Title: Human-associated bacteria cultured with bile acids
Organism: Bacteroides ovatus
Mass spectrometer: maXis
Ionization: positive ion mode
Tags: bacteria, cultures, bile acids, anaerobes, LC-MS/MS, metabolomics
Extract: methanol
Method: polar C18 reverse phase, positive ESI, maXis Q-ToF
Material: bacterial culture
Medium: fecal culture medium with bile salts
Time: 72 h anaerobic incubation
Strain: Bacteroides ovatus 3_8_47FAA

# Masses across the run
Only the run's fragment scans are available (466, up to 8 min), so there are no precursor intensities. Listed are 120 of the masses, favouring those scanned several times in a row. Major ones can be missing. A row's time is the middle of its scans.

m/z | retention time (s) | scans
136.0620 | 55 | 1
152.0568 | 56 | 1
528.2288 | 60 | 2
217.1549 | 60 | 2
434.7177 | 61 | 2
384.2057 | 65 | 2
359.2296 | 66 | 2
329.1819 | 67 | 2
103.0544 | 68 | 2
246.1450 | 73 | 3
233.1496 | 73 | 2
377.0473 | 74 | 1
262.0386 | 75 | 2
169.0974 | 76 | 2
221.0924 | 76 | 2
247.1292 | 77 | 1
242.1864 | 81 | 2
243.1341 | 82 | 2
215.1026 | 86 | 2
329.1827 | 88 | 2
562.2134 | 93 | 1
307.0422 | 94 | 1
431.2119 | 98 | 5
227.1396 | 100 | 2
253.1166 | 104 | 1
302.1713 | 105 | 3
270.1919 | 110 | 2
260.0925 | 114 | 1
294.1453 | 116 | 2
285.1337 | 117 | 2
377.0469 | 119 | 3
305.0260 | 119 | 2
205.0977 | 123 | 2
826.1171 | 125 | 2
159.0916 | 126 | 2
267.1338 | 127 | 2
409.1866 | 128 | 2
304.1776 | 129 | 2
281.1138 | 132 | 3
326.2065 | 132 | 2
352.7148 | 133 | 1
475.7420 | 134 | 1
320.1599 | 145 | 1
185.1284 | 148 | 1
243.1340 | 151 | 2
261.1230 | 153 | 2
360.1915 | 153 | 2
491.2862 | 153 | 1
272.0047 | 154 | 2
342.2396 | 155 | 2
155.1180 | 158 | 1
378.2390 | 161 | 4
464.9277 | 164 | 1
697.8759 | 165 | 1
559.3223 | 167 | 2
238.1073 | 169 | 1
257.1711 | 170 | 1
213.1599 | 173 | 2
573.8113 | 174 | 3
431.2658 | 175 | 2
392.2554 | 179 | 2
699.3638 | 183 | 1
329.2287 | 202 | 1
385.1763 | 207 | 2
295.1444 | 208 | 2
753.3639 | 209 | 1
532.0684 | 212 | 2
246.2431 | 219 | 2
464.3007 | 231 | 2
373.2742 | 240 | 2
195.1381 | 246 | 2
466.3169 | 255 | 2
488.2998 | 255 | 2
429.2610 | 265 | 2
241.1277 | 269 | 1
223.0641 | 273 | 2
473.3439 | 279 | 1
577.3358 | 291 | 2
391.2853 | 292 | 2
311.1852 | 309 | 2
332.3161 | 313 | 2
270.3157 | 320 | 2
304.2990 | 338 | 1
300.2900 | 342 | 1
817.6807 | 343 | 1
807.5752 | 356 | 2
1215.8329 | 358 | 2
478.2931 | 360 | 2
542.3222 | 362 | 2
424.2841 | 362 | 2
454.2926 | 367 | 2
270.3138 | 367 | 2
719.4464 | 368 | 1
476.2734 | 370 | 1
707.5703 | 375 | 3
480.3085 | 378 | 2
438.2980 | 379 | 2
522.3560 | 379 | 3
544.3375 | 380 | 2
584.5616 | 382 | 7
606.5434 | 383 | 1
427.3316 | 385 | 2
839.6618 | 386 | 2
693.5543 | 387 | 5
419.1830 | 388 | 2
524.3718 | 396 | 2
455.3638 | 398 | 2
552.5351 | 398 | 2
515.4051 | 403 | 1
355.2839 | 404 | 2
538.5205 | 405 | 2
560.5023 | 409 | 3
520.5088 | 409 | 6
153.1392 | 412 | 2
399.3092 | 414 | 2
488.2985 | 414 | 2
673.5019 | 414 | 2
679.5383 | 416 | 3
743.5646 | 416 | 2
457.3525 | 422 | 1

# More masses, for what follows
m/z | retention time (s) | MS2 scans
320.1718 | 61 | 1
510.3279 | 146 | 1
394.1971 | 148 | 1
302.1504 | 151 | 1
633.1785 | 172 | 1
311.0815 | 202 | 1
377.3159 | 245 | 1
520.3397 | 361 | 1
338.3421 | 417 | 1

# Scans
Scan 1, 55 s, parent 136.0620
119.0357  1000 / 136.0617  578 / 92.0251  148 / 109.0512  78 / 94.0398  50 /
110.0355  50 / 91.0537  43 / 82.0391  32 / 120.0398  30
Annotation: Putatively Adenine (C5H5N5, [M+H]+): Nc1ncnc2[nH]cnc12.
Annotated peaks:
m/z 92.0251 C4H2N3+
m/z 94.0398 C4H4N3+
m/z 109.0512 C4H5N4+
m/z 119.0357 C5H3N4+
m/z 136.0617 precursor

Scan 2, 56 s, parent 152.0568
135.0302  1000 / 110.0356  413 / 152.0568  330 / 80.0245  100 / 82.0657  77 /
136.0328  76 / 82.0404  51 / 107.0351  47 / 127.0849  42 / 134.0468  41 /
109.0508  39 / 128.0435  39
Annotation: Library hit: guanine; C5H5N5O; [M+H]+; Nc1nc(=O)c2[nH]cnc2[nH]1. Ambiguous: Isoguanine (Nc1nc(=O)[nH]c2nc[nH]c12) fits too.
Annotated peaks:
m/z 109.0508 C4H5N4+
m/z 110.0356 C4H4N3O+
m/z 134.0468 C5H4N5+
m/z 135.0302 C5H3N4O+
m/z 152.0568 precursor

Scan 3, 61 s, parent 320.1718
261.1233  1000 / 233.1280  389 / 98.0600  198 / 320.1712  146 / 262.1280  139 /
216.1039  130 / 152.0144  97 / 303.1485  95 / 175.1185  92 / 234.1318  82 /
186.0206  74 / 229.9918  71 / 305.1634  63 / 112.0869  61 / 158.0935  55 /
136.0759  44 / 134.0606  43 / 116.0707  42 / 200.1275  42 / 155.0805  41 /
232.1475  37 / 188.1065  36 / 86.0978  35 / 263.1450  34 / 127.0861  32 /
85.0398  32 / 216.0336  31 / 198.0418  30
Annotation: [M+H]+ of C15H21N5O3; a weak lead is N=C(N)NCCCC1NC(=O)C(Cc2ccc(O)cc2)NC1=O or something close to it. (p = 0.64).
Annotated peaks:
m/z 98.0600 C5H8NO+
m/z 112.0869 C5H10N3+
m/z 116.0707 C5H10NO2+
m/z 134.0606 C8H8NO+
m/z 136.0759 C8H10NO+
m/z 158.0935 C6H12N3O2+
m/z 175.1185 C6H15N4O2+
m/z 200.1275 C10H18NO3+
m/z 233.1280 C13H17N2O2+
m/z 261.1233 C14H17N2O3+
m/z 320.1712 precursor

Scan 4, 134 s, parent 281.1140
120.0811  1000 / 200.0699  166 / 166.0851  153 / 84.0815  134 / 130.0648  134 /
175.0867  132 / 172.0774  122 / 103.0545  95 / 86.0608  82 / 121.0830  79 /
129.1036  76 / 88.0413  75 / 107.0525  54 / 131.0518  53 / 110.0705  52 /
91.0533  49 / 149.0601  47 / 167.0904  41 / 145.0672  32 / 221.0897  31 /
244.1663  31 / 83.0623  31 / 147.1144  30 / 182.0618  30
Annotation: [M+H]+ of C13H16N2O5: Asp-Phe, NC(CC(=O)O)C(=O)NC(Cc1ccccc1)C(=O)O, or an isomer much like it. (p = 0.95). Likely class: Carboxylic acids and derivatives.
Annotated peaks:
m/z 84.0815 C5H10N+
m/z 86.0608 C4H8NO+
m/z 103.0545 C8H7+
m/z 120.0811 C8H10N+
m/z 130.0648 C9H8N+
m/z 149.0601 C9H9O2+
m/z 175.0867 C10H11N2O+
m/z 200.0699 C12H10NO2+

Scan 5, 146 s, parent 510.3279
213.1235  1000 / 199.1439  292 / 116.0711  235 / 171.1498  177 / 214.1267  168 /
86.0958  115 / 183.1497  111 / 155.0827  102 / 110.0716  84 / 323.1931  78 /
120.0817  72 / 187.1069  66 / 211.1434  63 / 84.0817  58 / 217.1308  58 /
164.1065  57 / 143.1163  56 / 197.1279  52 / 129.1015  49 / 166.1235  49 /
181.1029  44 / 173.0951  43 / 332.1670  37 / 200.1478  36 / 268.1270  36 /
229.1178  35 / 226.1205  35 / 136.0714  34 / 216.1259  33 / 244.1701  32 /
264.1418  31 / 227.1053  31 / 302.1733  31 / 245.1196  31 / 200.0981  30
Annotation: Likely CC(C)C(N)C(=O)NC(C(=O)NC(C(=O)N1CCCC1C(=O)N1CCCC1C(=O)O)C(C)C)C(C)C or a close isomer (C25H43N5O6, [M+H]+). (p = 0.71). Likely class: Polypeptides.
Annotated peaks:
m/z 84.0817 C5H10N+
m/z 86.0958 C5H12N+
m/z 110.0716 C5H8N3+
m/z 116.0711 C5H10NO2+
m/z 120.0817 C8H10N+
m/z 129.1015 C6H13N2O+
m/z 155.0827 C7H11N2O2+
m/z 164.1065 C10H14NO+
m/z 166.1235 C10H16NO+
m/z 171.1498 C9H19N2O+
m/z 183.1497 C10H19N2O+
m/z 197.1279 C10H17N2O2+
m/z 199.1439 C10H19N2O2+
m/z 211.1434 C11H19N2O2+
m/z 213.1235 C10H17N2O3+
m/z 323.1931 C12H27N4O6+

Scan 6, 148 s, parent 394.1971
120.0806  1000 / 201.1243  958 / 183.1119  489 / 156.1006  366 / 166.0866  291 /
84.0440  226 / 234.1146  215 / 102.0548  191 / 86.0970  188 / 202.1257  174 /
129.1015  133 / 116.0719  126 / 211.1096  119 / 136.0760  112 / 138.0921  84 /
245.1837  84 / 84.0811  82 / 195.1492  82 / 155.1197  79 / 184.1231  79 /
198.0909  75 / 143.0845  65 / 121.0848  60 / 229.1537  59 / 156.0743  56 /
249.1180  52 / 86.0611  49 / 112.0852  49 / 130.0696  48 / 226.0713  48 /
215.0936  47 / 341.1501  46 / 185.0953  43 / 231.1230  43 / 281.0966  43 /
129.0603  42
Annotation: Likely Glu-Val-Phe, CC(C)C(NC(=O)C(N)CCC(=O)O)C(=O)NC(Cc1ccccc1)C(=O)O or a close isomer (C19H27N3O6, [M+H]+). (p = 0.79). Likely class: Polypeptides.
Annotated peaks:
m/z 84.0440 C4H6NO+
m/z 84.0811 C5H10N+
m/z 86.0611 C4H8NO+
m/z 86.0970 C5H12N+
m/z 102.0548 C4H8NO2+
m/z 120.0806 C8H10N+
m/z 129.1015 C6H13N2O+
m/z 136.0760 C8H10NO+
m/z 138.0921 C8H12NO+
m/z 166.0866 C9H12NO2+
m/z 195.1492 C11H19N2O+
m/z 198.0909 C13H12NO+
m/z 201.1243 C9H17N2O3+
m/z 211.1096 C13H13N3+•
m/z 226.0713 C10H12NO5+
m/z 229.1537 C11H21N2O3+
m/z 231.1230 C11H19O5+
m/z 234.1146 C16H14N2+•
m/z 341.1501 C19H21N2O4+

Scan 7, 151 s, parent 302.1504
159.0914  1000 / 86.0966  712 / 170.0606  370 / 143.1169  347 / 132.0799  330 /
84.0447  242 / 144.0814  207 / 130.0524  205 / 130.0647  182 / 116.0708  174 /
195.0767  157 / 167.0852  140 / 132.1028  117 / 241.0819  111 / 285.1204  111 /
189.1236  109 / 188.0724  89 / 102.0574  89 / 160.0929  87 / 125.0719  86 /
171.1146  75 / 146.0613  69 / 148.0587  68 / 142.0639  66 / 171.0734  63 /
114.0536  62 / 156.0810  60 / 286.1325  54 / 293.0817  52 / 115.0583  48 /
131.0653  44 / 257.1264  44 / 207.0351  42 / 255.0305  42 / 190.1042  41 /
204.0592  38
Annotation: Likely trp-pro, NC(Cc1c[nH]c2ccccc12)C(=O)N1CCCC1C(=O)O or a close isomer (C16H19N3O3, [M+H]+). (p = 0.75).
Annotated peaks:
m/z 84.0447 C4H6NO+
m/z 86.0966 C5H12N+
m/z 116.0708 C5H10NO2+
m/z 125.0719 C6H9N2O+
m/z 130.0524 C8H6N2+•
m/z 130.0647 C9H8N+
m/z 132.1028 C6H14NO2+
m/z 144.0814 C10H10N+
m/z 156.0810 C11H10N+
m/z 159.0914 C10H11N2+
m/z 167.0852 C13H11+
m/z 170.0606 C11H8NO+
m/z 195.0767 C9H11N2O3+

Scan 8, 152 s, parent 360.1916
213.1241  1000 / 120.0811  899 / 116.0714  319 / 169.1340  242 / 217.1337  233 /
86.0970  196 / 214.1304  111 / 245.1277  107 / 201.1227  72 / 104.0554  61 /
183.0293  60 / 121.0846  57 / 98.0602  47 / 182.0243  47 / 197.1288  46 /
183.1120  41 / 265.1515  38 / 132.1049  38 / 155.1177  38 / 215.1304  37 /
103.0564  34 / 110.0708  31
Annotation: Likely Phe-Pro-Pro, NC(Cc1ccccc1)C(=O)N1CCCC1C(=O)N1CCCC1C(=O)O or a close isomer (C19H25N3O4, [M+H]+). (p = 0.73).
Annotated peaks:
m/z 86.0970 C5H12N+
m/z 98.0602 C5H8NO+
m/z 116.0714 C5H10NO2+
m/z 120.0811 C8H10N+
m/z 169.1340 C9H17N2O+
m/z 183.1120 C9H15N2O2+
m/z 197.1288 C10H17N2O2+
m/z 201.1227 C9H17N2O3+
m/z 213.1241 C10H17N2O3+
m/z 217.1337 C13H17N2O+
m/z 245.1277 C14H17N2O2+

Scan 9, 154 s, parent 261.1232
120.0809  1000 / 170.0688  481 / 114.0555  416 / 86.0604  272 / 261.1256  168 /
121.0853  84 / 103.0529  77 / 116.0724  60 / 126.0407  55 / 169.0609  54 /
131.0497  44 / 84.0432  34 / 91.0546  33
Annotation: Tentative: cyclo(Phe-4-Hyp) (C14H16N2O3, [M+H]+), O=C1NC(Cc2ccccc2)C(=O)N2CC(O)CC12, or a close isomer. Belongs to Organic acids and derivatives / Carboxylic acids and derivatives.
Annotated peaks:
m/z 114.0555 C5H8NO2+
m/z 120.0809 C8H10N+
m/z 131.0497 C9H7O+
m/z 170.0688 C7H10N2O3+•
m/z 261.1256 precursor

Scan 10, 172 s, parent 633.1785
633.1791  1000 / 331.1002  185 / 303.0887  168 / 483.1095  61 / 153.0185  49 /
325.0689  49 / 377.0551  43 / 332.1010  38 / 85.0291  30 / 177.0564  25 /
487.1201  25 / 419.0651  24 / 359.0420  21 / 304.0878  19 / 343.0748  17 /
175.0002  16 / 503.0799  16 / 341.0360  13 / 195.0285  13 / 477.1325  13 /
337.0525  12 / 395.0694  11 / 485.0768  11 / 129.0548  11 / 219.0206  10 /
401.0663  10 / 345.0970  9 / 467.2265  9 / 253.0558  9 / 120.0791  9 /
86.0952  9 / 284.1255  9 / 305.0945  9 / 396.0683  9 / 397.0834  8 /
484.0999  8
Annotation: Likely Hesperidin, COc1ccc(C2CC(=O)c3c(O)cc(OC4OC(COC5OC(C)C(O)C(O)C5O)C(O)C(O)C4O)cc3O2)cc1O or a close isomer (C28H34O15, [M+Na]+). (p = 0.88). Likely class: Flavonoids.
Annotated peaks:
m/z 85.0291 C4H5O2+
m/z 129.0548 C6H9O3+
m/z 153.0185 C7H5O4+
m/z 175.0002 C7H4NaO4+
m/z 195.0285 C9H7O5+
m/z 253.0558 C8H13O9+
m/z 325.0689 C16H14NaO6+
m/z 331.1002 C12H20NaO9+
m/z 337.0525 C13H14NaO9+
m/z 345.0970 C18H17O7+
m/z 483.1095 C19H24NaO13+
m/z 487.1201 C22H24NaO11+
m/z 503.0799 C21H20NaO13+
m/z 633.1791 precursor
Candidates for C28H34O15 [M+Na]+, with the chance of each:
0.30 Hesperidin, COc1ccc(C2CC(=O)c3c(O)cc(OC4OC(COC5OC(C)C(O)C(O)C5O)C(O)C(O)C4O)cc3O2)cc1O
0.10 Neohesperidin, COc1ccc(C2CC(=O)c3c(O)cc(OC4OC(CO)C(O)C(O)C4OC4OC(C)C(O)C(O)C4O)cc3O2)cc1O
0.04 COc1cc(C2CC(=O)c3c(O)cc(OC4OC(CO)C(O)C(O)C4OC4OC(C)C(O)C(O)C4O)cc3O2)ccc1O
0.56 none of these

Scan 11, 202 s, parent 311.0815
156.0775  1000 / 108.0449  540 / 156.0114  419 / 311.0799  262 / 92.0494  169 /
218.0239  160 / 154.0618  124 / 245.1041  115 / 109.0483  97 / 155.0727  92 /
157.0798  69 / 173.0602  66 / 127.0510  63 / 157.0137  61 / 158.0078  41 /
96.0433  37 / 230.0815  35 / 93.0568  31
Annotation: [M+H]+ of C12H14N4O4S, probably Sulfadimethoxine, COc1cc(NS(=O)(=O)c2ccc(N)cc2)nc(OC)n1. (p = 0.78). Likely class: Benzene and substituted derivatives.
Annotated peaks:
m/z 92.0494 C6H6N+ (*c1ccc(N)cc1)
m/z 108.0449 C6H6NO+
m/z 127.0510 C5H7N2O2+
m/z 154.0618 C6H8N3O2+ (*Nc1cc(OC)nc(OC)n1)
m/z 156.0114 C6H6NO2S+ (*S(=O)(=O)c1ccc(N)cc1)
m/z 156.0775 C6H10N3O2+ (*Nc1cc(OC)nc(OC)n1)
m/z 218.0239 C6H8N3O4S+ (*S(=O)(=O)Nc1cc(OC)nc(OC)n1)
m/z 245.1041 C12H13N4O2+
Candidates for C12H14N4O4S [M+H]+, with the chance of each:
0.78 Sulfadimethoxine, COc1cc(NS(=O)(=O)c2ccc(N)cc2)nc(OC)n1
0.09 sulphamoprine, COc1cc(OC)nc(NS(=O)(=O)c2ccc(N)cc2)n1
0.05 Sulfadoxine, COc1ncnc(NS(=O)(=O)c2ccc(N)cc2)c1OC
0.08 none of these

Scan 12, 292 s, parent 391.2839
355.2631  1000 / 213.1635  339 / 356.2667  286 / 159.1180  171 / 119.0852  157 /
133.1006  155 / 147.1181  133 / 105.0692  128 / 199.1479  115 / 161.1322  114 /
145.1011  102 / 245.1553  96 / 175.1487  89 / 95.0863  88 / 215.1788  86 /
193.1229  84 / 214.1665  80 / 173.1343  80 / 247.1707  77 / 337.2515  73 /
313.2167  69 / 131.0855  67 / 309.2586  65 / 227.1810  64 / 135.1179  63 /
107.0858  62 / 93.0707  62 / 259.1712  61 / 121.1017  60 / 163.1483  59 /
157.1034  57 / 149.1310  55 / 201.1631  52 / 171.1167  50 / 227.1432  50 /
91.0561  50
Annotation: Putatively cholic acid (C24H40O5, [M+H-H2O]+): C12CC(O)C3(C)C(C(C)CCC(=O)O)CCC3C1C(O)CC1CC(O)CCC12C.
Annotated peaks:
m/z 105.0692 C8H9+
m/z 107.0858 C8H11+
m/z 119.0852 C9H11+
m/z 121.1017 C9H13+
m/z 131.0855 C10H11+
m/z 133.1006 C10H13+
m/z 135.1179 C10H15+
m/z 145.1011 C11H13+
m/z 159.1180 C12H15+
m/z 161.1322 C12H17+
m/z 163.1483 C12H19+
m/z 171.1167 C13H15+
m/z 175.1487 C13H19+
m/z 193.1229 C12H17O2+
m/z 199.1479 C15H19+
m/z 201.1631 C15H21+
m/z 213.1635 C16H21+
m/z 215.1788 C16H23+
m/z 227.1810 C17H23+
m/z 245.1553 C16H21O2+
m/z 247.1707 C16H23O2+
m/z 309.2586 C23H33+
m/z 313.2167 C21H29O2+
m/z 337.2515 C24H33O+
m/z 355.2631 C24H35O2+

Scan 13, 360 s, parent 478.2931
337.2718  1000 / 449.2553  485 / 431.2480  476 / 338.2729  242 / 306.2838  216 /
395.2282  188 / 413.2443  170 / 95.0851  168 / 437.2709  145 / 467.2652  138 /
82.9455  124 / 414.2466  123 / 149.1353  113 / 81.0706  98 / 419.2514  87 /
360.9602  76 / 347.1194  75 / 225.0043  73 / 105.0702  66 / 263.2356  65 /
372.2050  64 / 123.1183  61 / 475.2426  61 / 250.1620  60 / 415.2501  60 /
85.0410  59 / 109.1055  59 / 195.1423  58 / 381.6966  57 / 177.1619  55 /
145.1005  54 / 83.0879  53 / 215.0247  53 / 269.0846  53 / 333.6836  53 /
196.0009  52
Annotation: lysophosphatidylethanolamine; LPE 18:2; C23H44NO7P; [M+H]+.
Annotated peaks:
m/z 81.0706 C6H9+
m/z 95.0851 C7H11+
m/z 105.0702 C8H9+
m/z 145.1005 C11H13+
m/z 196.0009 C4H7NO6P+
m/z 413.2443 C22H38O5P+

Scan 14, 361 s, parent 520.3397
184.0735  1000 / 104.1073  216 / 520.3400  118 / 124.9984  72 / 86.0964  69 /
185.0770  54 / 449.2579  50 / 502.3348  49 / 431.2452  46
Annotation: lysophosphatidylcholine; LPC 18:2; C26H50NO7P; [M+H]+.
Annotated peaks:
m/z 86.0964 C5H12N+
m/z 104.1073 C5H14NO+
m/z 184.0735 C5H15NO4P+
m/z 520.3400 precursor

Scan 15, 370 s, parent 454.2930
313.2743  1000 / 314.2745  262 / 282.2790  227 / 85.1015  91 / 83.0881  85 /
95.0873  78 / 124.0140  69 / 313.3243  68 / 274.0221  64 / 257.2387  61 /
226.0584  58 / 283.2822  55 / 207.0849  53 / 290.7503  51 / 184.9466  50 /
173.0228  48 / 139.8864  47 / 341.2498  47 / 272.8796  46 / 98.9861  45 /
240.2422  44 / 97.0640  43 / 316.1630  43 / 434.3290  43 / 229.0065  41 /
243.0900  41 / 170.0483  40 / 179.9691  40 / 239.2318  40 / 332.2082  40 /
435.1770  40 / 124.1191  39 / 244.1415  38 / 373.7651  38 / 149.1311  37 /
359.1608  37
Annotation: lysophosphatidylethanolamine; LPE 16:0; C21H44NO7P; [M+H]+.
Annotated peaks:
m/z 85.1015 C6H13+
m/z 97.0640 C6H9O+
m/z 282.2790 C18H36NO+
m/z 313.2743 C19H37O3+

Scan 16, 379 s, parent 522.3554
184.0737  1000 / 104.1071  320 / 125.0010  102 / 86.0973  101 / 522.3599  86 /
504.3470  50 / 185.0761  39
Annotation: Fragments are those of a lysophosphatidylcholine. Mass fits LPC 18:1, C26H52NO7P, as [M+H]+.
Annotated peaks:
m/z 86.0973 C5H12N+
m/z 104.1071 C5H14NO+
m/z 184.0737 C5H15NO4P+
m/z 504.3470 C26H51NO6P+
m/z 522.3599 precursor

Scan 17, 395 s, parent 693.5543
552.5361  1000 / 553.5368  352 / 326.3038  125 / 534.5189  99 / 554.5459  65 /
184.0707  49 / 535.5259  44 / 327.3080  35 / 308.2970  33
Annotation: Lipid PE-Cer 35:0;O3 (C37H77N2O7P, [M+H]+); chains and positions are not fixed. (p = 0.91).
Annotated peaks:
m/z 326.3038 C20H40NO2+
m/z 552.5361 C35H70NO3+

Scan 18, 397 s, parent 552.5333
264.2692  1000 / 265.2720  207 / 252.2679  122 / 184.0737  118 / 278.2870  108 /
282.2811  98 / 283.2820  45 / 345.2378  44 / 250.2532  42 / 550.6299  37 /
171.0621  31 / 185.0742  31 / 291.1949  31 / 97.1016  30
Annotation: ceramide; Cer 18:1;O2/17:0; C35H69NO3; [M+H]+.
Annotated peaks:
m/z 250.2532 C17H32N+
m/z 252.2679 C17H34N+
m/z 264.2692 C18H34N+
m/z 282.2811 C18H36NO+

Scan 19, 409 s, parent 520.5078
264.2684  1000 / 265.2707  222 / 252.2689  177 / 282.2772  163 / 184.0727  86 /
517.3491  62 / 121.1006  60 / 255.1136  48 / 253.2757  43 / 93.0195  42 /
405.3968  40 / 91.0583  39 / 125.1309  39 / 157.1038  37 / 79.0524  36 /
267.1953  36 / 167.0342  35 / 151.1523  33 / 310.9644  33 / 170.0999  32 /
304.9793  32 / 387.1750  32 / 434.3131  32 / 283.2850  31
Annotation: ceramide; Cer 18:1;O2/16:0; C34H67NO3; [M+H-H2O]+.
Annotated peaks:
m/z 121.1006 C9H13+
m/z 252.2689 C17H34N+
m/z 264.2684 C18H34N+

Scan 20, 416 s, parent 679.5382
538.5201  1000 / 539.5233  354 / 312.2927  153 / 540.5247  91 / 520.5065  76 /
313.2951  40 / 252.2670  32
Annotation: Lipid PE-Cer 34:0;O3 (C36H75N2O7P, [M+H]+); chains and positions are not fixed. (p = 0.96).
Annotated peaks:
m/z 520.5065 C34H66NO2+
m/z 538.5201 C34H68NO3+

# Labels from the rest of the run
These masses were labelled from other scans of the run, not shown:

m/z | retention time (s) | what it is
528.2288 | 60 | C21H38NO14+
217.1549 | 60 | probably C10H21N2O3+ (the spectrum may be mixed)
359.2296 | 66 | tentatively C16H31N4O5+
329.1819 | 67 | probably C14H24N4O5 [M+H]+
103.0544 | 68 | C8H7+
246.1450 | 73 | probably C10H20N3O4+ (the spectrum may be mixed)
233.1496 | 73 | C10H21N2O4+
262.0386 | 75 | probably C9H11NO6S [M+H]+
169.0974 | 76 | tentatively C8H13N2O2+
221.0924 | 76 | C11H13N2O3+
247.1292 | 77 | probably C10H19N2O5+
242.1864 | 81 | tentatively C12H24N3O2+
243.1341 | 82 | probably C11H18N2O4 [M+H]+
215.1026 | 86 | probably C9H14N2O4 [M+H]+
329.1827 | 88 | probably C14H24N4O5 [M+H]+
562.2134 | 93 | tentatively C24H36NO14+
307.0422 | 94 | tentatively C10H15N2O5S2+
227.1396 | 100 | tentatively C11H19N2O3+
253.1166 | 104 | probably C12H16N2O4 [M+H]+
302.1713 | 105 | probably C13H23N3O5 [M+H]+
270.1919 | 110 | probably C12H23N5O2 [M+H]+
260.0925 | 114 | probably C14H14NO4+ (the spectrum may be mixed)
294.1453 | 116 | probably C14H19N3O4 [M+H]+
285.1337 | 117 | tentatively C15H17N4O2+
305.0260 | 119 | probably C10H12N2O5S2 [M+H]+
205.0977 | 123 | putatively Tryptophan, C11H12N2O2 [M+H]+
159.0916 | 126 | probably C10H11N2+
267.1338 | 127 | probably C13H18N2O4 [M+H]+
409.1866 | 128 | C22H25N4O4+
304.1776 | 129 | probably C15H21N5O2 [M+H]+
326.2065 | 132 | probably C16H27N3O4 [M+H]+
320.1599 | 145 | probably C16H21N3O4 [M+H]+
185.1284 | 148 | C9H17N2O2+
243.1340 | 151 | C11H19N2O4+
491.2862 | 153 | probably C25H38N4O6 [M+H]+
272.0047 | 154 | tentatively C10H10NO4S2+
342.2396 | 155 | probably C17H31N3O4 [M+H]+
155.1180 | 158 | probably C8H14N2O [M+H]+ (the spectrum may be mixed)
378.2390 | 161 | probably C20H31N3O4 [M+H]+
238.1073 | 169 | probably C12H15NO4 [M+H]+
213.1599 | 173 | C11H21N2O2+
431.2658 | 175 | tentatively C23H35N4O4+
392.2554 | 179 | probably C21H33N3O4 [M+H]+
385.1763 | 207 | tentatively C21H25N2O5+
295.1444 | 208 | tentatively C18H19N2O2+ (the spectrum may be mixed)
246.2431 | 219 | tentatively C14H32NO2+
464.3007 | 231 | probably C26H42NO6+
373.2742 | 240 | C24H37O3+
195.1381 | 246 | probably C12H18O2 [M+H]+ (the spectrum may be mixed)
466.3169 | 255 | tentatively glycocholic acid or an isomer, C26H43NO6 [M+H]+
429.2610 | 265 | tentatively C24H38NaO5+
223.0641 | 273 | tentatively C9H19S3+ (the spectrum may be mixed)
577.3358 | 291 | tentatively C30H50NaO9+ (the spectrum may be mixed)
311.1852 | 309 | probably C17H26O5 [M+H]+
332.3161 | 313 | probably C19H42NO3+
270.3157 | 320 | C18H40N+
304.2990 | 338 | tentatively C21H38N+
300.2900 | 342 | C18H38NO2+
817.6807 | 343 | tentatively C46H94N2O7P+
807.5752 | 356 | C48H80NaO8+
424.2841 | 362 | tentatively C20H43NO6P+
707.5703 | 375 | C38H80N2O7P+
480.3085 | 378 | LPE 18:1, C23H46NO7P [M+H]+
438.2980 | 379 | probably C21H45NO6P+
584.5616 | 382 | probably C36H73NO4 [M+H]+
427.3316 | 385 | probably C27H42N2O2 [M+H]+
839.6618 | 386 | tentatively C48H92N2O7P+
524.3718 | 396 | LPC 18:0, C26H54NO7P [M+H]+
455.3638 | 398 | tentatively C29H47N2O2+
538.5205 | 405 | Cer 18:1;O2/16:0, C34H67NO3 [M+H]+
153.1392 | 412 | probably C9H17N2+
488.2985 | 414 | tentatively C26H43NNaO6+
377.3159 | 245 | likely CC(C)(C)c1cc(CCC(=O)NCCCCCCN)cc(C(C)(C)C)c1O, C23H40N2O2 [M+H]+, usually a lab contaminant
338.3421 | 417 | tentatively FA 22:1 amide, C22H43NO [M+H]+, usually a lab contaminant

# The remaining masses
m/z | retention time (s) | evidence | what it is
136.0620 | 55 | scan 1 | putatively Adenine, C5H5N5 [M+H]+
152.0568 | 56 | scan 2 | putatively guanine or an isomer, C5H5N5O [M+H]+
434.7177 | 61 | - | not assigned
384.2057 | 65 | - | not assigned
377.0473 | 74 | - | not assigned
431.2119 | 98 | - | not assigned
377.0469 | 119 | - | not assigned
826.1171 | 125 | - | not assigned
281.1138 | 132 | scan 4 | Asp-Phe or an isomer, C13H16N2O5 [M+H]+
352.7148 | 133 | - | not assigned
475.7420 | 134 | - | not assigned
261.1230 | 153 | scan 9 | tentatively cyclo(Phe-4-Hyp) or an isomer, C14H16N2O3 [M+H]+
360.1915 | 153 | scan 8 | likely Phe-Pro-Pro or an isomer, C19H25N3O4 [M+H]+
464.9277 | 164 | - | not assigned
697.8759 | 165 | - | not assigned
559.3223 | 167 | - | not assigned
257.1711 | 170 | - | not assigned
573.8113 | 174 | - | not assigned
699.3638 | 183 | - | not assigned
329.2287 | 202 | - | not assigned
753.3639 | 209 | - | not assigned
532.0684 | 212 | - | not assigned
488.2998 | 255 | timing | probably [M+Na]+ of the molecule that gives 466.3169 (tentatively glycocholic acid or an isomer)
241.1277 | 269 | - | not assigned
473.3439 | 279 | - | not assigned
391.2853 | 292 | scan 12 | putatively cholic acid, C24H40O5 [M+H-H2O]+
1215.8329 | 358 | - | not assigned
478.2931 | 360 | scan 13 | LPE 18:2, C23H44NO7P [M+H]+
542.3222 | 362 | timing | probably [M+Na]+ of the molecule that gives 520.3397 (LPC 18:2)
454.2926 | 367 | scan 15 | LPE 16:0, C21H44NO7P [M+H]+
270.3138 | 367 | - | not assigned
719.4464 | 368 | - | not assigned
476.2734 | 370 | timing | probably [M+Na]+ of the molecule that gives 454.2926 (LPE 16:0)
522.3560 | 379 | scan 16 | LPC 18:1, C26H52NO7P [M+H]+
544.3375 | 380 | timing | probably [M+Na]+ of the molecule that gives 522.3560 (LPC 18:1)
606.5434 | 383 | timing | probably [M+Na]+ of the molecule that gives 584.5616 (C36H73NO4)
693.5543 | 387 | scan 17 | PE-Cer 35:0;O3, C37H77N2O7P [M+H]+
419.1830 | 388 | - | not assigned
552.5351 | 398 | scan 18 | Cer 18:1;O2/17:0, C35H69NO3 [M+H]+
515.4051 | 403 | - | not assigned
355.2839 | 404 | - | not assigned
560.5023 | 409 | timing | probably [M+Na]+ of the molecule that gives 538.5205 (Cer 18:1;O2/16:0)
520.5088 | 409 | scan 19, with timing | probably [M+H-H2O]+ of the molecule that gives 538.5205 (Cer 18:1;O2/16:0)
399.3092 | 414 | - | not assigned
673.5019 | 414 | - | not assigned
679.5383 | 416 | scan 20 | PE-Cer 34:0;O3, C36H75N2O7P [M+H]+
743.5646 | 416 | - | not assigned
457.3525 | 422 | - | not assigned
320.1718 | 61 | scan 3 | tentatively N=C(N)NCCCC1NC(=O)C(Cc2ccc(O)cc2)NC1=O or an isomer, C15H21N5O3 [M+H]+
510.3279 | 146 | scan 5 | likely CC(C)C(N)C(=O)NC(C(=O)NC(C(=O)N1CCCC1C(=O)N1CCCC1C(=O)O)C(C)C)C(C)C or an isomer, C25H43N5O6 [M+H]+
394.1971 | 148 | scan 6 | likely Glu-Val-Phe or an isomer, C19H27N3O6 [M+H]+
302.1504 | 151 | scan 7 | likely trp-pro or an isomer, C16H19N3O3 [M+H]+
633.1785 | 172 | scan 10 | likely Hesperidin or an isomer, C28H34O15 [M+Na]+
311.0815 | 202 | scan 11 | likely Sulfadimethoxine, C12H14N4O4S [M+H]+, often an added standard
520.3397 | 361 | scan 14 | LPC 18:2, C26H50NO7P [M+H]+

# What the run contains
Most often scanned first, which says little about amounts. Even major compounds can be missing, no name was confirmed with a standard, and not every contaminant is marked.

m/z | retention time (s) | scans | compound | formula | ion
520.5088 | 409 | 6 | Cer 18:1;O2/16:0 | C34H67NO3 | probably [M+H-H2O]+
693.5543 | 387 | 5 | PE-Cer 35:0;O3 | C37H77N2O7P | [M+H]+
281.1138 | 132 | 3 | Asp-Phe or an isomer | C13H16N2O5 | [M+H]+
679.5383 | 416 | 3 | PE-Cer 34:0;O3 | C36H75N2O7P | [M+H]+
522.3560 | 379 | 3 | LPC 18:1 | C26H52NO7P | [M+H]+
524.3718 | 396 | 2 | LPC 18:0 | C26H54NO7P | [M+H]+
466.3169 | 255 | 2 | tentatively glycocholic acid or an isomer | C26H43NO6 | [M+H]+
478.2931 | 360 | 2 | LPE 18:2 | C23H44NO7P | [M+H]+
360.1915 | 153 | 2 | likely Phe-Pro-Pro or an isomer | C19H25N3O4 | [M+H]+
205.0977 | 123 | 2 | putatively Tryptophan | C11H12N2O2 | [M+H]+
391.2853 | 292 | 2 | putatively cholic acid | C24H40O5 | [M+H-H2O]+
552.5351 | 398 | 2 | Cer 18:1;O2/17:0 | C35H69NO3 | [M+H]+
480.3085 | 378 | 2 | LPE 18:1 | C23H46NO7P | [M+H]+
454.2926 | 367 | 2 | LPE 16:0 | C21H44NO7P | [M+H]+
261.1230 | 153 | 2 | tentatively cyclo(Phe-4-Hyp) or an isomer | C14H16N2O3 | [M+H]+
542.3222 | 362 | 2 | LPC 18:2 | C26H50NO7P | probably [M+Na]+
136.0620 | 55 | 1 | putatively Adenine | C5H5N5 | [M+H]+
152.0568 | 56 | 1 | putatively guanine or an isomer | C5H5N5O | [M+H]+
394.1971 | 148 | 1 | likely Glu-Val-Phe or an isomer | C19H27N3O6 | [M+H]+
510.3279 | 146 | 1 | likely CC(C)C(N)C(=O)NC(C(=O)NC(C(=O)N1CCCC1C(=O)N1CCCC1C(=O)O)C(C)C)C(C)C or an isomer | C25H43N5O6 | [M+H]+
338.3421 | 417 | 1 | tentatively FA 22:1 amide, usually a lab contaminant | C22H43NO | [M+H]+
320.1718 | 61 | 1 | tentatively N=C(N)NCCCC1NC(=O)C(Cc2ccc(O)cc2)NC1=O or an isomer | C15H21N5O3 | [M+H]+
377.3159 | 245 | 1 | likely CC(C)(C)c1cc(CCC(=O)NCCCCCCN)cc(C(C)(C)C)c1O, usually a lab contaminant | C23H40N2O2 | [M+H]+
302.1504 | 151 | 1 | likely trp-pro or an isomer | C16H19N3O3 | [M+H]+
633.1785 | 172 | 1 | likely Hesperidin or an isomer | C28H34O15 | [M+Na]+
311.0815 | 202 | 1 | likely Sulfadimethoxine, often an added standard | C12H14N4O4S | [M+H]+